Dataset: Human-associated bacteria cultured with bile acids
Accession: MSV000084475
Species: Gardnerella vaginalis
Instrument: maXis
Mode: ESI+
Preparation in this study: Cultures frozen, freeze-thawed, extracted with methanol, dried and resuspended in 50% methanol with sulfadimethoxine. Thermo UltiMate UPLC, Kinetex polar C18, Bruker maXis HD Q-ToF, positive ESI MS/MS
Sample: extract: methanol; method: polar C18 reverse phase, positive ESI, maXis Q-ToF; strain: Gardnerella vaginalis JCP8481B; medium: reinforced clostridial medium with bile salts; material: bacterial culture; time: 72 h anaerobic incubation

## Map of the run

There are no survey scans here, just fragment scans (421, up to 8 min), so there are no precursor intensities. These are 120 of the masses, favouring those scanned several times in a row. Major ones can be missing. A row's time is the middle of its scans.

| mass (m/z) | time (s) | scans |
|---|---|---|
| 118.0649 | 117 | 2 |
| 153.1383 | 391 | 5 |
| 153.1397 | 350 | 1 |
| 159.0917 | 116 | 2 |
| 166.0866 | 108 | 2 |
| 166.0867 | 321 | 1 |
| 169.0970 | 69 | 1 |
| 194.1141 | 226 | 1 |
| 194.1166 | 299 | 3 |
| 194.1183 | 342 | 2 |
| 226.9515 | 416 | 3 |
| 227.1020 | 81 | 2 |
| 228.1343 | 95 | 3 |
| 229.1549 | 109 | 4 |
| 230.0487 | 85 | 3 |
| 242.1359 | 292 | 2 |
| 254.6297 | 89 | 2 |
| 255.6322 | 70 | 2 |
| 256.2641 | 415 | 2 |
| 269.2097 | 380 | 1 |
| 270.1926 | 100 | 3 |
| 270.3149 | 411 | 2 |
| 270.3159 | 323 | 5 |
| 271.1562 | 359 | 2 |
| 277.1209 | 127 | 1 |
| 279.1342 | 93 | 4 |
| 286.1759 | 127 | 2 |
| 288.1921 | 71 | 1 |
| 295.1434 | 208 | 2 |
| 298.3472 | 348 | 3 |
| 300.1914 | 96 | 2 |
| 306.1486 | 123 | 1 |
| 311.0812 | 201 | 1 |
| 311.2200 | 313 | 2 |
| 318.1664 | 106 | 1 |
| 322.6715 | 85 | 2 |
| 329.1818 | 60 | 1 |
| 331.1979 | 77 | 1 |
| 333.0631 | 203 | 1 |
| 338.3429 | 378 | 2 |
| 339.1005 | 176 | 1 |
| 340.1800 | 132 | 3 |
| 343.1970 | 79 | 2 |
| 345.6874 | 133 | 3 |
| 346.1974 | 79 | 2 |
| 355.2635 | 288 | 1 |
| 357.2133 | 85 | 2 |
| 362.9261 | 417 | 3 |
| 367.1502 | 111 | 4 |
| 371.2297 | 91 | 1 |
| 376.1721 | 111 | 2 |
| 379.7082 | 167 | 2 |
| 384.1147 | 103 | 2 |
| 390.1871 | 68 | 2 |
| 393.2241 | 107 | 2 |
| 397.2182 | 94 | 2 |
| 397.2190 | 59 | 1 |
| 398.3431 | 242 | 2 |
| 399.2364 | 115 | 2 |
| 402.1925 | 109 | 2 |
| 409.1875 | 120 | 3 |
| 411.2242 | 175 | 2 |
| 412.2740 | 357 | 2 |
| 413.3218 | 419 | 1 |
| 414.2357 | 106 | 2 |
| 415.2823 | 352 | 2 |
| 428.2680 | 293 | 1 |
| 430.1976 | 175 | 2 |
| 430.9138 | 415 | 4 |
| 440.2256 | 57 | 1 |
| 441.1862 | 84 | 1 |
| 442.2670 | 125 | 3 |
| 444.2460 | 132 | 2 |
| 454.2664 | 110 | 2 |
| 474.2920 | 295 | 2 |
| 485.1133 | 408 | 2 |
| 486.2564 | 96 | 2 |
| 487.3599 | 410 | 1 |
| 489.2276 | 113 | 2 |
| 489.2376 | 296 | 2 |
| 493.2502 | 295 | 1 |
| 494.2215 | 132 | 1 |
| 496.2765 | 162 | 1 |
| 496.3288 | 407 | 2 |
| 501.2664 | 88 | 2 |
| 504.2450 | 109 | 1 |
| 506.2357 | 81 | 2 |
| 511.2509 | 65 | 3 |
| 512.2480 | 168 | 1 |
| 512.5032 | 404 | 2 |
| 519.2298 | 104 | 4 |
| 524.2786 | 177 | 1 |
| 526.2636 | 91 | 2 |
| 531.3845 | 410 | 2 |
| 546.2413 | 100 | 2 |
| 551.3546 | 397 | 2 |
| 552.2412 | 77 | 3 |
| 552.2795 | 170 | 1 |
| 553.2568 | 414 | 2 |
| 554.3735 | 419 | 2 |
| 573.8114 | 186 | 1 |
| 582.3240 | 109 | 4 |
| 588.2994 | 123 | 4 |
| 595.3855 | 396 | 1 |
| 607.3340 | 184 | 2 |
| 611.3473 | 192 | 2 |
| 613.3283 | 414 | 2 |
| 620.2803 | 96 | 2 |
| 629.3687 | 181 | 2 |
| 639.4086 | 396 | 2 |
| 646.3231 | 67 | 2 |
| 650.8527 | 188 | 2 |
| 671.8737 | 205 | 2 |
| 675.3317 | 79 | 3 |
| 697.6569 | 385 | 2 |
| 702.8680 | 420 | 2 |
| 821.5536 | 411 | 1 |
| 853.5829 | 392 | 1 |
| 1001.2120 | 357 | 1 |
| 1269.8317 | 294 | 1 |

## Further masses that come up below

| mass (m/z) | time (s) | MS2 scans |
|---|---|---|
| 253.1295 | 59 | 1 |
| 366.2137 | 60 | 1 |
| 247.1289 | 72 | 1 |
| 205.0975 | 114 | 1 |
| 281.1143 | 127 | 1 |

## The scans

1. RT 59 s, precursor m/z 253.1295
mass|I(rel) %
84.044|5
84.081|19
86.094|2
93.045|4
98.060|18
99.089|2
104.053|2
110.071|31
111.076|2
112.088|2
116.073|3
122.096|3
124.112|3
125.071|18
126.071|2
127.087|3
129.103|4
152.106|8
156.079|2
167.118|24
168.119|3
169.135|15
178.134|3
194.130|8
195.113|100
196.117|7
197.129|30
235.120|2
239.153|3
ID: Tentatively Pro-His, O=C(O)C(Cc1cnc[nH]1)NC(=O)C1CCCN1 or a related isomer (C11H16N4O3, [M+H]+). Class: Carboxylic acids and derivatives.
Peaks:
- 84.044 C4H6NO+ (C7H11N3O2 lost)
- 84.081 C5H10N+ (C6H7N3O3 lost)
- 98.060 C5H8NO+ (C6H9N3O2 lost)
- 110.071 C5H8N3+ (C6H9NO3 lost)
- 125.071 C6H9N2O+ (C5H8N2O2 lost)
- 129.103 C6H13N2O+ (C5H4N2O2 lost)
- 152.106 C9H14NO+ (C2H3N3O2 lost)
- 167.118 C9H15N2O+ (C2H2N2O2 lost)
- 195.113 C10H15N2O2+ (CH2N2O lost)
- 197.129 C10H17N2O2+ (CN2O lost)
Chance of each structure for C11H16N4O3 [M+H]+:
- Pro-His, O=C(O)C(Cc1cnc[nH]1)NC(=O)C1CCCN1: 0.39
- Histidylproline, NC(Cc1c[nH]cn1)C(=O)N1CCCC1C(=O)O: 0.06
- something else: 0.55

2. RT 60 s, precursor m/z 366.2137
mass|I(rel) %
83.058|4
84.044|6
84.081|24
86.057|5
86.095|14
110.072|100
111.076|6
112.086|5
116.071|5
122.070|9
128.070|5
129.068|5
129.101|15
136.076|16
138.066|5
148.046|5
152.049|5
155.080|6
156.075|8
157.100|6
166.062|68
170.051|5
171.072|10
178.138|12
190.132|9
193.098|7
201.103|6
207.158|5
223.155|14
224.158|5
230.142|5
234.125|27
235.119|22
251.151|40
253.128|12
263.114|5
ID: Tentatively CC(C)CC(N)C(=O)NC(Cc1cnc[nH]1)C(=O)N1CCCC1C(=O)O or a related isomer (C17H27N5O4, [M+H]+).
Peaks:
- 84.044 C4H6NO+
- 84.081 C5H10N+
- 110.072 C5H8N3+
- 112.086 C5H10N3+
- 116.071 C5H10NO2+
- 122.070 C6H8N3+
- 128.070 C6H10NO2+
- 136.076 C8H10NO+
- 138.066 C6H8N3O+
- 152.049 C11H6N+
- 157.100 C12H13+
- 166.062 C7H8N3O2+
- 193.098 C10H13N2O2+ (C7H15N3O2 lost)
- 223.155 C11H19N4O+ (C6H9NO3 lost)
- 235.119 C11H15N4O2+ (C6H13NO2 lost)
- 251.151 C12H19N4O2+ (C5H9NO2 lost)
- 253.128 C11H17N4O3+ (C6H11NO lost)
- 263.114 C12H15N4O3+ (C5H13NO lost)
Chance of each structure for C17H27N5O4 [M+H]+:
- CC(C)CC(N)C(=O)NC(Cc1cnc[nH]1)C(=O)N1CCCC1C(=O)O: 0.39
- CCC(C)C(N)C(=O)NC(Cc1cnc[nH]1)C(=O)N1CCCC1C(=O)O: 0.17
- something else: 0.44

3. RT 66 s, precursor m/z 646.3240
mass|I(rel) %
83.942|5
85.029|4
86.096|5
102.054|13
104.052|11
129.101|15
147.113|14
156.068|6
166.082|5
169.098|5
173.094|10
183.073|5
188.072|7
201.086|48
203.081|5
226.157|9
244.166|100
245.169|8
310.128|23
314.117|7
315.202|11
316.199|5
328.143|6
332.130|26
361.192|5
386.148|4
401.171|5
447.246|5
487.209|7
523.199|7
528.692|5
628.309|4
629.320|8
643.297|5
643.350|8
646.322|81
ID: Tentatively CSCCC(NC(=O)C(C)NC(=O)C(N)CCC(=O)O)C(=O)NC(C)C(=O)N1CCCC1C(=O)NC(CCCCN)C(=O)O or a related isomer (C27H47N7O9S, [M+H]+). Class: Polypeptides.
Peaks:
- 85.029 C4H5O2+
- 86.096 C5H12N+
- 104.052 C4H10NS+
- 129.101 C6H13N2O+
- 147.113 C6H15N2O2+
- 166.082 C4H12N3O4+
- 169.098 C8H13N2O2+
- 173.094 C10H11N3+•
- 201.086 C8H13N2O4+
- 203.081 C11H11N2O2+
- 244.166 C11H22N3O3+
- 315.202 C14H27N4O4+
- 487.209 C22H35N2O8S+ (C5H13N5O lost)
- 628.309 C27H46N7O8S+ (H2O lost)
- 646.322 C27H48N7O9S+ (precursor)

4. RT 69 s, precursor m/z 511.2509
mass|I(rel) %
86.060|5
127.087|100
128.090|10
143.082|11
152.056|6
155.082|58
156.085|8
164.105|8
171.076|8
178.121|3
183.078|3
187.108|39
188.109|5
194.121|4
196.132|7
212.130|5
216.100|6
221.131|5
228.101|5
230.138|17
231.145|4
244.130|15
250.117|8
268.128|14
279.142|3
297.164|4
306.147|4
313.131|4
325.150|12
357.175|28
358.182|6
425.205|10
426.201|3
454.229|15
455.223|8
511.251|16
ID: Tentatively CC(NC(=O)C1CCCN1C(=O)CNC(=O)C1CC(O)CN1C(=O)C1CCCN1C(=O)CN)C(=O)O or a related isomer (C22H34N6O8, [M+H]+). Class: Polypeptides.
Peaks:
- 86.060 C4H8NO+
- 127.087 C6H11N2O+
- 143.082 C6H11N2O2+
- 155.082 C7H11N2O2+
- 171.076 C7H11N2O3+
- 187.108 C8H15N2O3+
- 230.138 C11H20NO4+
- 231.145 C9H19N4O3+
- 244.130 C10H18N3O4+
- 268.128 C12H18N3O4+
- 325.150 C14H21N4O5+ (C8H14N2O3 lost)
- 357.175 C15H25N4O6+ (C7H10N2O2 lost)
- 454.229 C20H32N5O7+ (C2H3NO lost)
- 455.223 C19H31N6O7+ (C3H4O lost)
- 511.251 C22H35N6O8+ (precursor)

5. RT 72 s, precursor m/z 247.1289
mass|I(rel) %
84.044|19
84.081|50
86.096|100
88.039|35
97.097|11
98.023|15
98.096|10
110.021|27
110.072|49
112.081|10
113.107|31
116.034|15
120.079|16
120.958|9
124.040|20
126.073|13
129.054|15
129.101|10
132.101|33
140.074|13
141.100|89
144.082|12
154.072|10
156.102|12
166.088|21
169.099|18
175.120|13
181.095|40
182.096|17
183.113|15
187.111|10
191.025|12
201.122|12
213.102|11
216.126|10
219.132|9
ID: Likely aspartylleucine, CC(C)CC(NC(=O)C(N)CC(=O)O)C(=O)O or a close isomer (C10H18N2O5, [M+H]+). Class: Carboxylic acids and derivatives.
Peaks:
- 84.044 C4H6NO+ (C6H13NO4 lost)
- 84.081 C5H10N+ (C5H9NO5 lost)
- 86.096 C5H12N+ (C5H7NO5 lost)
- 88.039 C3H6NO2+ (C7H13NO3 lost)
- 98.023 C4H4NO2+ (C6H15NO3 lost)
- 98.096 C6H12N+ (C4H7NO5 lost)
- 113.107 C6H13N2+ (C4H6O5 lost)
- 116.034 C4H6NO3+ (C6H13NO2 lost)
- 129.054 C6H9O3+ (C4H10N2O2 lost)
- 132.101 C6H14NO2+ (C4H5NO3 lost)
- 154.072 C4H12NO5+ (C6H7N lost)
- 156.102 C8H14NO2+ (C2H5NO3 lost)
- 183.113 C9H15N2O2+ (CH2O2 + H2O lost)
Chance of each structure for C10H18N2O5 [M+H]+:
- aspartylleucine, CC(C)CC(NC(=O)C(N)CC(=O)O)C(=O)O: 0.36
- Asp-Ile, CCC(C)C(NC(=O)C(N)CC(=O)O)C(=O)O: 0.04
- something else: 0.60

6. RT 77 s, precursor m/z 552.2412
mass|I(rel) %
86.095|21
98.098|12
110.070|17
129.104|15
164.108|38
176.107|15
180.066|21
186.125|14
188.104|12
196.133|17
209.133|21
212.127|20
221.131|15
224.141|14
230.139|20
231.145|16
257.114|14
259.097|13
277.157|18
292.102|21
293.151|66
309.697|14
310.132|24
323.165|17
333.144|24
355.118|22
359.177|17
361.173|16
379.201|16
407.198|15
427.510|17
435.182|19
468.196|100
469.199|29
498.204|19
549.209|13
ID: Ion C22H38N3O13+, likely [M+H]+ of C22H37N3O13; structure open. This scan alone may not settle the call.
Peaks:
- 176.107 C11H14NO+
- 180.066 C9H10NO3+
- 188.104 C7H14N3O3+
- 196.133 C11H18NO2+
- 209.133 C16H17+
- 212.127 C11H18NO3+
- 224.141 C13H20O3+•
- 230.139 C11H20NO4+
- 257.114 C11H17N2O5+
- 259.097 C15H15O4+
- 292.102 C11H18NO8+
- 293.151 C18H19N3O+•
- 323.165 C21H23O3+
- 333.144 C14H23NO8+•
- 361.173 C16H27NO8+•
- 435.182 C14H31N2O13+ (C8H7N lost)
- 468.196 C21H30N3O9+
- 498.204 C19H34N2O13+•

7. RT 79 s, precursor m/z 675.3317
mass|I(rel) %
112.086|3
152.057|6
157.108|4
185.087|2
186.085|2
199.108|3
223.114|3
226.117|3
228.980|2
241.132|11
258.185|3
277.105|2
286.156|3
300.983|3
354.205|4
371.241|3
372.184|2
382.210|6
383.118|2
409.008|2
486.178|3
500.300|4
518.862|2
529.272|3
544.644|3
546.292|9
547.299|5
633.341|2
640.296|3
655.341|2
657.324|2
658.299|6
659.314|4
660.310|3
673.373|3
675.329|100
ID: Ion C27H47N8O12+, likely [M+H]+ of C27H46N8O12; structure open. This scan alone may not settle the call.
Peaks:
- 112.086 C5H10N3+
- 152.057 C5H6N5O+
- 157.108 C6H13N4O+
- 199.108 C9H15N2O3+
- 258.185 C17H24NO+
- 277.105 C11H13N6O3+
- 286.156 C16H20N3O2+
- 372.184 C10H26N7O8+
- 382.210 C17H28N5O5+
- 500.300 C25H38N7O4+
- 529.272 C21H37N8O8+ (C6H10O4 lost)
- 640.296 C27H42N7O11+ (H2O + NH3 lost)
- 659.314 C27H45N7O12+•
- 660.310 C26H44N8O12+•
- 675.329 C27H47N8O12+ (precursor)
Chance of each structure for C27H46N8O12 [M+H]+:
- CC(C)CC(NC(=O)C(CCC(=O)O)NC(=O)C(N)CCCN=C(N)N)C(=O)NC(CCC(=O)O)C(=O)NC(CCC(=O)O)C(=O)O: 0.12
- CCC(C)C(NC(=O)C(CCC(=O)O)NC(=O)C(N)CCCNC(=N)N)C(=O)NC(CCC(=O)O)C(=O)NC(CCC(=O)O)C(=O)O (in silico): 0.03
- something else: 0.85

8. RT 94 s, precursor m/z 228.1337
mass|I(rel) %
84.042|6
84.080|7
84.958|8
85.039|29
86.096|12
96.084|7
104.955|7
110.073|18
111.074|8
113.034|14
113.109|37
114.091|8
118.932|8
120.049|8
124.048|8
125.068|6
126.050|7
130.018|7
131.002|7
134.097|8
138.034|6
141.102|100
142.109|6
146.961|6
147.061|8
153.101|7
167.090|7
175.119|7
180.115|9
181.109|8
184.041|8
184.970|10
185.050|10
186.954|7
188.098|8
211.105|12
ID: Ion C10H18N3O3+, likely [M+H]+ of C10H17N3O3; structure open. Class: Carboxylic acids and derivatives. This scan alone may not settle the call.
Peaks:
- 84.080 C5H10N+ (C5H8N2O3 lost)
- 85.039 C3H5N2O+ (C7H13NO2 lost)
- 86.096 C5H12N+ (C5H6N2O3 lost)
- 113.034 C4H5N2O2+ (C6H13NO lost)
- 114.091 C6H12NO+ (C4H6N2O2 lost)
- 134.097 C9H12N+ (CH6N2O3 lost)
- 141.102 C7H13N2O+ (C3H5NO2 lost)
- 153.101 C8H13N2O+ (C2H5NO2 lost)
Chance of each structure for C10H17N3O3 [M+H]+:
- CC(C)CC1NC(=O)C(CC(N)=O)NC1=O: 0.12
- Cordycedipeptide A, CCC(C)C1NC(=O)C(CC(N)=O)NC1=O: 0.12
- something else: 0.76

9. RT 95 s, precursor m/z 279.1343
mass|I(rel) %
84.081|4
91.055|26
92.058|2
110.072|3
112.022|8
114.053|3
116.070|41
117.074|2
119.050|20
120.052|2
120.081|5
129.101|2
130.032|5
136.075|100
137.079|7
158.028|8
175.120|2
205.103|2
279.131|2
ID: Tentative: tyrosyl-proline (C14H18N2O4, [M+H]+), C1CCN(C(=O)C(N)Cc2ccc(O)cc2)C1C(=O)O, or a close isomer. Class: Carboxylic acids and derivatives.
Peaks:
- 84.081 C5H10N+ (C9H9NO4 lost)
- 91.055 C7H7+ (C7H12N2O4 lost)
- 116.070 C5H10NO2+ (C9H9NO2 lost)
- 119.050 C8H7O+ (C6H12N2O3 lost)
- 120.081 C8H10N+ (C6H9NO4 lost)
- 136.075 C8H10NO+ (C6H9NO3 lost)
- 279.131 C14H19N2O4+ (precursor)

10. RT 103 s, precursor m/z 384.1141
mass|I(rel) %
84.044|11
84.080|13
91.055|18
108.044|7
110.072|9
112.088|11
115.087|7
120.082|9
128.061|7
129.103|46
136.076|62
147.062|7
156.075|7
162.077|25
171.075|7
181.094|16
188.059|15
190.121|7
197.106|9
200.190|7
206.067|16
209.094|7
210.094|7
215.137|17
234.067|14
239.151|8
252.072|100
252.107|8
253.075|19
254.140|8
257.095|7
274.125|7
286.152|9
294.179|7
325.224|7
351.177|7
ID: Likely S-N6-succinyladenosine, O=C(O)CC(Nc1ncnc2c1ncn2C1OC(CO)C(O)C1O)C(=O)O (C14H17N5O8, [M+H]+).
Peaks:
- 84.044 C4H6NO+
- 91.055 C7H7+
- 108.044 C6H6NO+
- 115.087 C5H11N2O+
- 129.103 C6H13N2O+
- 136.076 C8H10NO+
- 188.059 C10H8N2O2+•
- 197.106 C13H13N2+ (CH5N3O8 lost)
- 206.067 C8H8N5O2+ (C6H10O6 lost)
- 252.072 C9H10N5O4+ (C5H8O4 lost)
Chance of each structure for C14H17N5O8 [M+H]+:
- S-N6-succinyladenosine, O=C(O)CC(Nc1ncnc2c1ncn2C1OC(CO)C(O)C1O)C(=O)O: 0.75
- something else: 0.25

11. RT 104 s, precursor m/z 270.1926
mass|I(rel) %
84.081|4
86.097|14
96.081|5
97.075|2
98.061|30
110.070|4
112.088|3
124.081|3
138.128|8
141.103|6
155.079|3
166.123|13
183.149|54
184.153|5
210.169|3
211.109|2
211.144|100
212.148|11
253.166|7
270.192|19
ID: Ion C12H24N5O2+, likely [M+H]+ of C12H23N5O2; structure open. Class: Carboxylic acids and derivatives.
Peaks:
- 86.097 C5H12N+ (C7H12N4O2 lost)
- 96.081 C6H10N+ (C6H14N4O2 lost)
- 98.061 C5H8NO+ (C7H16N4O lost)
- 138.128 C9H16N+ (C3H8N4O2 lost)
- 141.103 C7H13N2O+ (C5H11N3O lost)
- 166.123 C10H16NO+ (C2H8N4O lost)
- 183.149 C10H19N2O+ (C2H5N3O lost)
- 211.144 C11H19N2O2+ (CH5N3 lost)
- 253.166 C12H21N4O2+ (NH3 lost)
- 270.192 C12H24N5O2+ (precursor)
Chance of each structure for C12H23N5O2 [M+H]+:
- cyclo(L-Leu-Arg), CC(C)CC1NC(=O)C(CCCNC(=N)N)NC1=O: 0.44
- CCC(C)C1NC(=O)C(CCCNC(=N)N)NC1=O (in silico): 0.07
- something else: 0.49

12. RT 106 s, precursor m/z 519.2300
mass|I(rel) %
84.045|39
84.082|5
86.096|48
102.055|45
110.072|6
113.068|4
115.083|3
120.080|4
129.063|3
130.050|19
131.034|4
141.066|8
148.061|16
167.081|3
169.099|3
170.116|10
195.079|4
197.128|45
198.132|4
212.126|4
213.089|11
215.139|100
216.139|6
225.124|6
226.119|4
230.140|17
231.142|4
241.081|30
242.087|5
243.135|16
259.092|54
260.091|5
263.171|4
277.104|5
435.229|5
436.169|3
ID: Ion C21H35N4O11+, likely [M+H]+ of C21H34N4O11; structure open. Class: Polypeptides.
Peaks:
- 84.045 C4H6NO+
- 86.096 C5H12N+
- 102.055 C4H8NO2+
- 110.072 C5H8N3+
- 120.080 C8H10N+
- 130.050 C5H8NO3+
- 141.066 C6H9N2O2+
- 148.061 C5H10NO4+
- 197.128 C10H17N2O2+
- 213.089 C12H11N3O+•
- 215.139 C10H19N2O3+
- 216.139 C14H18NO+
- 225.124 C11H17N2O3+
- 226.119 C10H16N3O3+
- 230.140 C14H18N2O+•
- 241.081 C10H13N2O5+
- 243.135 C11H19N2O4+
- 259.092 C10H15N2O6+
- 260.091 C14H14NO4+
- 277.104 C10H17N2O7+
Chance of each structure for C21H34N4O11 [M+H]+:
- CC(C)CC(NC(=O)C(N)CCC(=O)O)C(=O)NC(CCC(=O)O)C(=O)NC(CCC(=O)O)C(=O)O (in silico): 0.15
- something else: 0.85

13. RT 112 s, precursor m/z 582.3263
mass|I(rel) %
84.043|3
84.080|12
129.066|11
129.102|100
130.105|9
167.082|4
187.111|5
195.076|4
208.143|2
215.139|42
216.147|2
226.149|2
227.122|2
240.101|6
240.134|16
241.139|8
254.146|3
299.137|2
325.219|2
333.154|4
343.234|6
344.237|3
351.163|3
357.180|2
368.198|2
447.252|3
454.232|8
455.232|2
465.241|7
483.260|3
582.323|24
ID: Ion C26H44N7O8+, likely [M+H]+ of C26H43N7O8; structure open. Class: Polypeptides.
Peaks:
- 84.080 C5H10N+
- 129.066 C5H9N2O2+
- 129.102 C6H13N2O+
- 187.111 C13H15O+
- 195.076 C9H11N2O3+
- 215.139 C10H19N2O3+
- 240.101 C15H14NO2+
- 240.134 C11H18N3O3+
- 241.139 C8H21N2O6+
- 343.234 C16H31N4O4+
- 582.323 C26H44N7O8+ (precursor)

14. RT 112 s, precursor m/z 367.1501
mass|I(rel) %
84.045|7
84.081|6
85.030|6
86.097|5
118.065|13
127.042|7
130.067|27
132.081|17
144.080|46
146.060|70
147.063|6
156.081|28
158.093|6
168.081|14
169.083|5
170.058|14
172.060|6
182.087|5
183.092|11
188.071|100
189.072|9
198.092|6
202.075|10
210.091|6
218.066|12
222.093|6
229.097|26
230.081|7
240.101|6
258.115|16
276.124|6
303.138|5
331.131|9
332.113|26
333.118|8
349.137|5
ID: C17H22N2O7, [M+H]+: 1-beta-D-Glucopyranosyl-L-tryptophan or an isomer (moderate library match). O1C(CO)C(O)C(O)C(O)C1n1cc(CC(N)C(=O)O)c2ccccc21. Belongs to Nucleosides, nucleotides, and analogues > Nucleoside and nucleotide analogues.
Peaks:
- 118.065 C8H8N+
- 132.081 C9H10N+
- 144.080 C10H10N+
- 146.060 C9H8NO+
- 156.081 C11H10N+
- 168.081 C12H10N+ (C5H13NO7 lost)
- 172.060 C7H10NO4+ (C10H13NO3 lost)
- 183.092 C12H11N2+ (C5H12O7 lost)
- 188.071 C11H10NO2+ (C6H13NO5 lost)
- 198.092 C13H12NO+ (C4H11NO6 lost)
- 210.091 C14H12NO+
- 218.066 C8H12NO6+ (C9H11NO lost)
- 229.097 C13H13N2O2+ (C4H10O5 lost)
- 230.081 C13H12NO3+ (C4H11NO4 lost)
- 240.101 C15H14NO2+
- 276.124 C15H18NO4+ (C2H5NO3 lost)
- 332.113 C17H18NO6+ (H2O + NH3 lost)

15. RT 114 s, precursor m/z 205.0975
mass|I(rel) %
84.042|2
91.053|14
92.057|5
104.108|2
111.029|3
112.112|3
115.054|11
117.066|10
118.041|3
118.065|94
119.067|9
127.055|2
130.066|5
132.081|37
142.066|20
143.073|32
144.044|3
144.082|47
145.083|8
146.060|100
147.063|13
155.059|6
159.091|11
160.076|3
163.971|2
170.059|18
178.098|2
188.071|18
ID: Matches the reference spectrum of Tryptophan. Formula C11H12N2O2, ion [M+H]+, structure NC(Cc1c[nH]c2ccccc12)C(=O)O. Class: Organoheterocyclic compounds / Indoles and derivatives.
Peaks:
- 115.054 C9H7+ (C2H6N2O2 lost)
- 117.066 C4H9N2O2+ (C7H4 lost)
- 118.065 C8H8N+ (C3H5NO2 lost)
- 130.066 C9H8N+ indolylmethyl (quinolinium)
- 132.081 C9H10N+ (C2H3NO2 lost)
- 142.066 C10H8N+ (CH5NO2 lost)
- 143.073 C10H9N+•
- 146.060 C9H8NO+ (C2H5NO lost)
- 159.091 C10H11N2+ tryptophan immonium
- 188.071 C11H10NO2+ (NH3 lost)

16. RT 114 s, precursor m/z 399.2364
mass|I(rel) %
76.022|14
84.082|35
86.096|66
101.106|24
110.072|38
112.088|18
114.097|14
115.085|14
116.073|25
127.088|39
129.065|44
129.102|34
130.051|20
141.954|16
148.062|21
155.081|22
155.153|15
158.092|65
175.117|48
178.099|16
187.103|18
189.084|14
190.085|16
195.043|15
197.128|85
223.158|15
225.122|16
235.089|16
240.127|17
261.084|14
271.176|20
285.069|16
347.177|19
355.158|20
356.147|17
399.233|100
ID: Tentatively Pyroglutamylisoleucylarginine, CCC(C)C(NC(=O)C1CCC(=O)N1)C(=O)NC(CCCN=C(N)N)C(=O)O or a related isomer (C17H30N6O5, [M+H]+). This scan alone may not settle the call.
Peaks:
- 84.082 C5H10N+
- 86.096 C5H12N+
- 110.072 C5H8N3+
- 129.065 C5H9N2O2+
- 129.102 C6H13N2O+
- 130.051 C5H8NO3+
- 148.062 C6H6N5+
- 155.081 C7H11N2O2+
- 158.092 C6H12N3O2+
- 178.099 C11H14O2+•
- 195.043 C13H7O2+
- 197.128 C10H17N2O2+
- 240.127 C15H16N2O+•
- 271.176 C12H23N4O3+ (C5H8N2O2 lost)
- 399.233 C17H31N6O5+ (precursor)
Chance of each structure for C17H30N6O5 [M+H]+:
- Pyroglutamylisoleucylarginine, CCC(C)C(NC(=O)C1CCC(=O)N1)C(=O)NC(CCCN=C(N)N)C(=O)O: 0.12
- CC(C)CC(NC(=O)C1CCC(=O)N1)C(=O)NC(CCCN=C(N)N)C(=O)O: 0.06
- something else: 0.82

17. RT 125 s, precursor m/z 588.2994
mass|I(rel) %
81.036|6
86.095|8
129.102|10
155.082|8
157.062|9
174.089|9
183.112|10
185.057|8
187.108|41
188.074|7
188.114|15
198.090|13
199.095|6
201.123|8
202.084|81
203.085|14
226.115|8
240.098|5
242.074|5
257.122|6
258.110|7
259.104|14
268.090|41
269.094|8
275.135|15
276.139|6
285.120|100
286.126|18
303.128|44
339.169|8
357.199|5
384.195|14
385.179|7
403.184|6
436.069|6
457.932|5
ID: Ion C24H42N7O10+, likely [M+H]+ of C24H41N7O10; structure open. Class: Carboxylic acids and derivatives.
Peaks:
- 129.102 C6H13N2O+
- 155.082 C7H11N2O2+
- 183.112 C9H15N2O2+
- 187.108 C8H15N2O3+
- 201.123 C9H17N2O3+
- 202.084 C8H8N7+
- 226.115 C5H16N5O5+
- 240.098 C10H14N3O4+
- 257.122 C9H21O8+
- 259.104 C9H15N4O5+
- 275.135 C10H19N4O5+
- 286.126 C9H16N7O4+
- 303.128 C10H23O10+
- 357.199 C12H29N4O8+

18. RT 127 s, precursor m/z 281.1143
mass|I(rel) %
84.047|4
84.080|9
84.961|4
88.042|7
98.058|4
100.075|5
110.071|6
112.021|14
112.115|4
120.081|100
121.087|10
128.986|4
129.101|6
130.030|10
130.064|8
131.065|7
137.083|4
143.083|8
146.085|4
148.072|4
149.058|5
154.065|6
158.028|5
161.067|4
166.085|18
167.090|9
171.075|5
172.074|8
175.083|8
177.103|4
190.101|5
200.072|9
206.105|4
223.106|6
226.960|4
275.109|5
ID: Tentatively Asp-Phe, NC(CC(=O)O)C(=O)NC(Cc1ccccc1)C(=O)O or a related isomer (C13H16N2O5, [M+H]+). Class: Carboxylic acids and derivatives.
Peaks:
- 84.080 C5H10N+ (C8H7NO5 lost)
- 100.075 C5H10NO+ (C8H7NO4 lost)
- 120.081 C8H10N+ (C5H7NO5 lost)
- 130.064 C9H8N+ (C4H9NO5 lost)
- 154.065 C11H8N+

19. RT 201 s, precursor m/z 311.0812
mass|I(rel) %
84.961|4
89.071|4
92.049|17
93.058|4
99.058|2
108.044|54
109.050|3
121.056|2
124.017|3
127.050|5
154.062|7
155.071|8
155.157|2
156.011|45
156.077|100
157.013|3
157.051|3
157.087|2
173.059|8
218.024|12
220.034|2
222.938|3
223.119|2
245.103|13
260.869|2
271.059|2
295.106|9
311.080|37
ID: Formula C12H14N4O4S, ion [M+H]+. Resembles Sulfadimethoxine (COc1cc(NS(=O)(=O)c2ccc(N)cc2)nc(OC)n1) but not peak for peak; possibly an isomer. Ambiguous: Sulfadoxine (COc1ncnc(NS(=O)(=O)c2ccc(N)cc2)c1OC) fits too. (Benzene and substituted derivatives).
Peaks:
- 92.049 C6H6N+
- 108.044 C6H6NO+
- 127.050 C5H7N2O2+ (C7H8N2O2S lost)
- 155.071 C8H11O3+ (C4H4N4OS lost)
- 156.011 C6H6NO2S+ (C6H9N3O2 lost)
- 156.077 C6H10N3O2+ (C6H5NO2S lost)
- 218.024 C6H8N3O4S+ (C6H7N lost)
- 245.103 C12H13N4O2+ (H2O2S lost)
- 311.080 C12H15N4O4S+ (precursor)

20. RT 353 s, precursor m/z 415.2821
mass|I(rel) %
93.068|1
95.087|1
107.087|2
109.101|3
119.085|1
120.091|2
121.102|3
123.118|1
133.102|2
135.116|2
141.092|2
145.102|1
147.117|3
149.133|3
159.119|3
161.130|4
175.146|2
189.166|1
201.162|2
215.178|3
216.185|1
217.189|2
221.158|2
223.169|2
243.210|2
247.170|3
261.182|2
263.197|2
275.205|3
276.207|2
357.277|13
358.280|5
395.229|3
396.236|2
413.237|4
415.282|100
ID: ChenoDeoxyCholic acid, CC(CCC(=O)O)C1CCC2C3C(O)CC4CC(O)CCC4(C)C3CCC12C or a close isomer (C24H40O4, [M+Na]+). Class: Steroids and steroid derivatives.
Peaks:
- 109.101 C8H13+
- 119.085 C9H11+
- 121.102 C9H13+
- 123.118 C9H15+
- 133.102 C10H13+
- 135.116 C10H15+
- 147.117 C11H15+
- 149.133 C11H17+
- 223.169 C14H23O2+ (C10H17NaO2 lost)
- 243.210 C18H27+ (C6H13NaO4 lost)
- 247.170 C16H23O2+ (C8H17NaO2 lost)
- 261.182 C15H26NaO2+ (C9H14O2 lost)
- 263.197 C15H28NaO2+ (C9H12O2 lost)
- 415.282 C24H40NaO4+ (precursor)

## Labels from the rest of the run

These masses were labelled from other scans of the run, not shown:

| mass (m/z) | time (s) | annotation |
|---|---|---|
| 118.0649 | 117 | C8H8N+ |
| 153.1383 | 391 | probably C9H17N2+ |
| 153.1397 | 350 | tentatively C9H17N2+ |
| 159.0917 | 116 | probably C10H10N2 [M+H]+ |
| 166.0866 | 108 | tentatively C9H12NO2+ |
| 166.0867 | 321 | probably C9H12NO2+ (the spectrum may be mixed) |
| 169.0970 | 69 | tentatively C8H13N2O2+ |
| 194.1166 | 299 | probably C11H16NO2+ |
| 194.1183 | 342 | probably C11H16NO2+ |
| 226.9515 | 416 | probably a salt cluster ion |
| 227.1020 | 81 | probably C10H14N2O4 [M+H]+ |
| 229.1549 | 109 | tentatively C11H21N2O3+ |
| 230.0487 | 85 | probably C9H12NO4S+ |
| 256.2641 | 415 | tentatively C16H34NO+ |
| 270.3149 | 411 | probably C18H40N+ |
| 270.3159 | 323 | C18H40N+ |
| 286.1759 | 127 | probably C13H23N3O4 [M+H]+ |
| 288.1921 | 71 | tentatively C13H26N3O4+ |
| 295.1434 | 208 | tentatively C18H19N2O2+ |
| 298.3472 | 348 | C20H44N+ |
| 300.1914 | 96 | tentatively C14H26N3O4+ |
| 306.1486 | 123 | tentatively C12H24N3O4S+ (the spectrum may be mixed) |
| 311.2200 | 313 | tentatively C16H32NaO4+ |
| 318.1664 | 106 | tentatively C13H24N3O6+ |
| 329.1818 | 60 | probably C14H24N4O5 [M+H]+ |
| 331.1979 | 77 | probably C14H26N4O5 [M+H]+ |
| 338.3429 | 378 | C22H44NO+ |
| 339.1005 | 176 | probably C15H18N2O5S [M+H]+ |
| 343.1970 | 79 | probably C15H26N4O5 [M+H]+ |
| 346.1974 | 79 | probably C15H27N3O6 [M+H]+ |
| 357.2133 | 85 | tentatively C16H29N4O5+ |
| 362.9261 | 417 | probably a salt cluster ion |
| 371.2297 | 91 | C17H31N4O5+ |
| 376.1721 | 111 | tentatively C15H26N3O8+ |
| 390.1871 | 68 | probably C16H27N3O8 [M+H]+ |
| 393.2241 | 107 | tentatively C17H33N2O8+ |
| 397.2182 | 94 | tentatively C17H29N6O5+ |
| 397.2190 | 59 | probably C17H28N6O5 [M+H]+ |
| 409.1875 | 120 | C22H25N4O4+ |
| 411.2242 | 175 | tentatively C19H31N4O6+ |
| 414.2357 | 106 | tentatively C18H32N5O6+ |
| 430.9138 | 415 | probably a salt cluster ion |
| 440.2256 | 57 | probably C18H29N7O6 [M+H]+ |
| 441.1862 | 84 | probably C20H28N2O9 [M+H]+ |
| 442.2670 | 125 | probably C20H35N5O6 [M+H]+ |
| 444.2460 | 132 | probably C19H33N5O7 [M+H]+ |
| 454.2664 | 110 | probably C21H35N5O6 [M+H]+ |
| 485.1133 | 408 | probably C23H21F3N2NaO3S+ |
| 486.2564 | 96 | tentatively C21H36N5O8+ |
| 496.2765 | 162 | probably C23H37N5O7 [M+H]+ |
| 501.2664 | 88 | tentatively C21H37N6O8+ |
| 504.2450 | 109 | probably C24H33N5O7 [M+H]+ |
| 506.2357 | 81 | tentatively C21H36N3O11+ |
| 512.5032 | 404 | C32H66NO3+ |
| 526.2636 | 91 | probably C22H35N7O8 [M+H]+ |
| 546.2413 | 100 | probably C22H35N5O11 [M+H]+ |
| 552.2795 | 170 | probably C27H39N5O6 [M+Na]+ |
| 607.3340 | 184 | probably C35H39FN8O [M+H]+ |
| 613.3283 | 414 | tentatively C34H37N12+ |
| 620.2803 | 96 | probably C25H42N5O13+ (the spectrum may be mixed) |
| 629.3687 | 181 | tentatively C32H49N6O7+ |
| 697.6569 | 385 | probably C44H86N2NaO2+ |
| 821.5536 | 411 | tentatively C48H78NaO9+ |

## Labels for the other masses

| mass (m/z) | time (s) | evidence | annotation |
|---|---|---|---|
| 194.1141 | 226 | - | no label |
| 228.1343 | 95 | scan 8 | probably C10H17N3O3 [M+H]+ |
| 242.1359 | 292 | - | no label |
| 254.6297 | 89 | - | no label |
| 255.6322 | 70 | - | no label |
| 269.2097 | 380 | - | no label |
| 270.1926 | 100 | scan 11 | probably C12H23N5O2 [M+H]+ |
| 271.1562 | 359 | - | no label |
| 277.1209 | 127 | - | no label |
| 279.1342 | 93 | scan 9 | tentatively tyrosyl-proline or an isomer, C14H18N2O4 [M+H]+ |
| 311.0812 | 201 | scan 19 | tentatively Sulfadimethoxine or an isomer, C12H14N4O4S [M+H]+, often an added standard |
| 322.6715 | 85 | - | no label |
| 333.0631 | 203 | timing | probably [M+Na]+ of the molecule that gives 311.0812 (tentatively Sulfadimethoxine or an isomer), often an added standard |
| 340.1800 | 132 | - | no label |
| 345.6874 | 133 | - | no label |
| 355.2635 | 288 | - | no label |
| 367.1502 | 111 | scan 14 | tentatively 1-beta-D-Glucopyranosyl-L-tryptophan or an isomer, C17H22N2O7 [M+H]+ |
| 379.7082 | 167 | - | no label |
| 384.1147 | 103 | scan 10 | likely S-N6-succinyladenosine, C14H17N5O8 [M+H]+ |
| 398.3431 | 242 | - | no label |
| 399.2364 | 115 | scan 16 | tentatively Pyroglutamylisoleucylarginine or an isomer, C17H30N6O5 [M+H]+ |
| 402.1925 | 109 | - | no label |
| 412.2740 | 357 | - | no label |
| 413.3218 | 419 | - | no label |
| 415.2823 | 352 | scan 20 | ChenoDeoxyCholic acid or an isomer, C24H40O4 [M+Na]+ |
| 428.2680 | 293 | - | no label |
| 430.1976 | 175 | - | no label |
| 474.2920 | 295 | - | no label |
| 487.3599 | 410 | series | likely an ethoxylated polymer, in a series 44.026 Da apart in neutral mass |
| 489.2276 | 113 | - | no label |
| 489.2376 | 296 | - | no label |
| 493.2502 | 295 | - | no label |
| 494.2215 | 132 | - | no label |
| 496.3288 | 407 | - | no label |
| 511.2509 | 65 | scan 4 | tentatively CC(NC(=O)C1CCCN1C(=O)CNC(=O)C1CC(O)CN1C(=O)C1CCCN1C(=O)CN)C(=O)O or an isomer, C22H34N6O8 [M+H]+ |
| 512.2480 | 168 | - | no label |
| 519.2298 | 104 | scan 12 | probably C21H34N4O11 [M+H]+ |
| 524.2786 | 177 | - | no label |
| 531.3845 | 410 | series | likely an ethoxylated polymer, in a series 44.026 Da apart in neutral mass |
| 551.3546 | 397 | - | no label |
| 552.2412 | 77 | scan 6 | probably C22H37N3O13 [M+H]+ |
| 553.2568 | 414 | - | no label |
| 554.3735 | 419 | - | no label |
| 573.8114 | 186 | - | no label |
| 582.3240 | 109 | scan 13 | probably C26H43N7O8 [M+H]+ |
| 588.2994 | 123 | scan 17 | probably C24H41N7O10 [M+H]+ |
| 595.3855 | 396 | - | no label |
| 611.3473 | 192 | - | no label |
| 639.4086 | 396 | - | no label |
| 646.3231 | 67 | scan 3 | tentatively CSCCC(NC(=O)C(C)NC(=O)C(N)CCC(=O)O)C(=O)NC(C)C(=O)N1CCCC1C(=O)NC(CCCCN)C(=O)O or an isomer, C27H47N7O9S [M+H]+ |
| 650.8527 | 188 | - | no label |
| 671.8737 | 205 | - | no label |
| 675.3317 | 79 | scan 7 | probably C27H46N8O12 [M+H]+ |
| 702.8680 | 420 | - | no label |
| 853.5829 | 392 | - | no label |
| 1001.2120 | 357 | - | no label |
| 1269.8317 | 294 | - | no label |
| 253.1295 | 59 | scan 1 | tentatively Pro-His or an isomer, C11H16N4O3 [M+H]+ |
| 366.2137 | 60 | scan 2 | tentatively CC(C)CC(N)C(=O)NC(Cc1cnc[nH]1)C(=O)N1CCCC1C(=O)O or an isomer, C17H27N5O4 [M+H]+ |
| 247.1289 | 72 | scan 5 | likely aspartylleucine or an isomer, C10H18N2O5 [M+H]+ |
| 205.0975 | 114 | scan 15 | putatively Tryptophan, C11H12N2O2 [M+H]+ |
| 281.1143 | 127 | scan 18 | tentatively Asp-Phe or an isomer, C13H16N2O5 [M+H]+ |

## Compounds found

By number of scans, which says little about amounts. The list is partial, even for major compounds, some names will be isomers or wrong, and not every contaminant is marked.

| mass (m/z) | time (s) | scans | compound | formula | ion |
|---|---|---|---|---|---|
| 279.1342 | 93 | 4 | tentatively tyrosyl-proline or an isomer | C14H18N2O4 | [M+H]+ |
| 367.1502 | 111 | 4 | tentatively 1-beta-D-Glucopyranosyl-L-tryptophan or an isomer | C17H22N2O7 | [M+H]+ |
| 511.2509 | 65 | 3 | tentatively CC(NC(=O)C1CCCN1C(=O)CNC(=O)C1CC(O)CN1C(=O)C1CCCN1C(=O)CN)C(=O)O or an isomer | C22H34N6O8 | [M+H]+ |
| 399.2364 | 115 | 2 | tentatively Pyroglutamylisoleucylarginine or an isomer | C17H30N6O5 | [M+H]+ |
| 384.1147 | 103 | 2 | likely S-N6-succinyladenosine | C14H17N5O8 | [M+H]+ |
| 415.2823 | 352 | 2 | ChenoDeoxyCholic acid or an isomer | C24H40O4 | [M+Na]+ |
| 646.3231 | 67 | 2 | tentatively CSCCC(NC(=O)C(C)NC(=O)C(N)CCC(=O)O)C(=O)NC(C)C(=O)N1CCCC1C(=O)NC(CCCCN)C(=O)O or an isomer | C27H47N7O9S | [M+H]+ |
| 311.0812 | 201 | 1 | tentatively Sulfadimethoxine or an isomer, often an added standard | C12H14N4O4S | [M+H]+ |
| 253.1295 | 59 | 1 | tentatively Pro-His or an isomer | C11H16N4O3 | [M+H]+ |
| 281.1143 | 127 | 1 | tentatively Asp-Phe or an isomer | C13H16N2O5 | [M+H]+ |
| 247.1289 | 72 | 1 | likely aspartylleucine or an isomer | C10H18N2O5 | [M+H]+ |
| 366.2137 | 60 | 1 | tentatively CC(C)CC(N)C(=O)NC(Cc1cnc[nH]1)C(=O)N1CCCC1C(=O)O or an isomer | C17H27N5O4 | [M+H]+ |
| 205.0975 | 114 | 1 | putatively Tryptophan | C11H12N2O2 | [M+H]+ |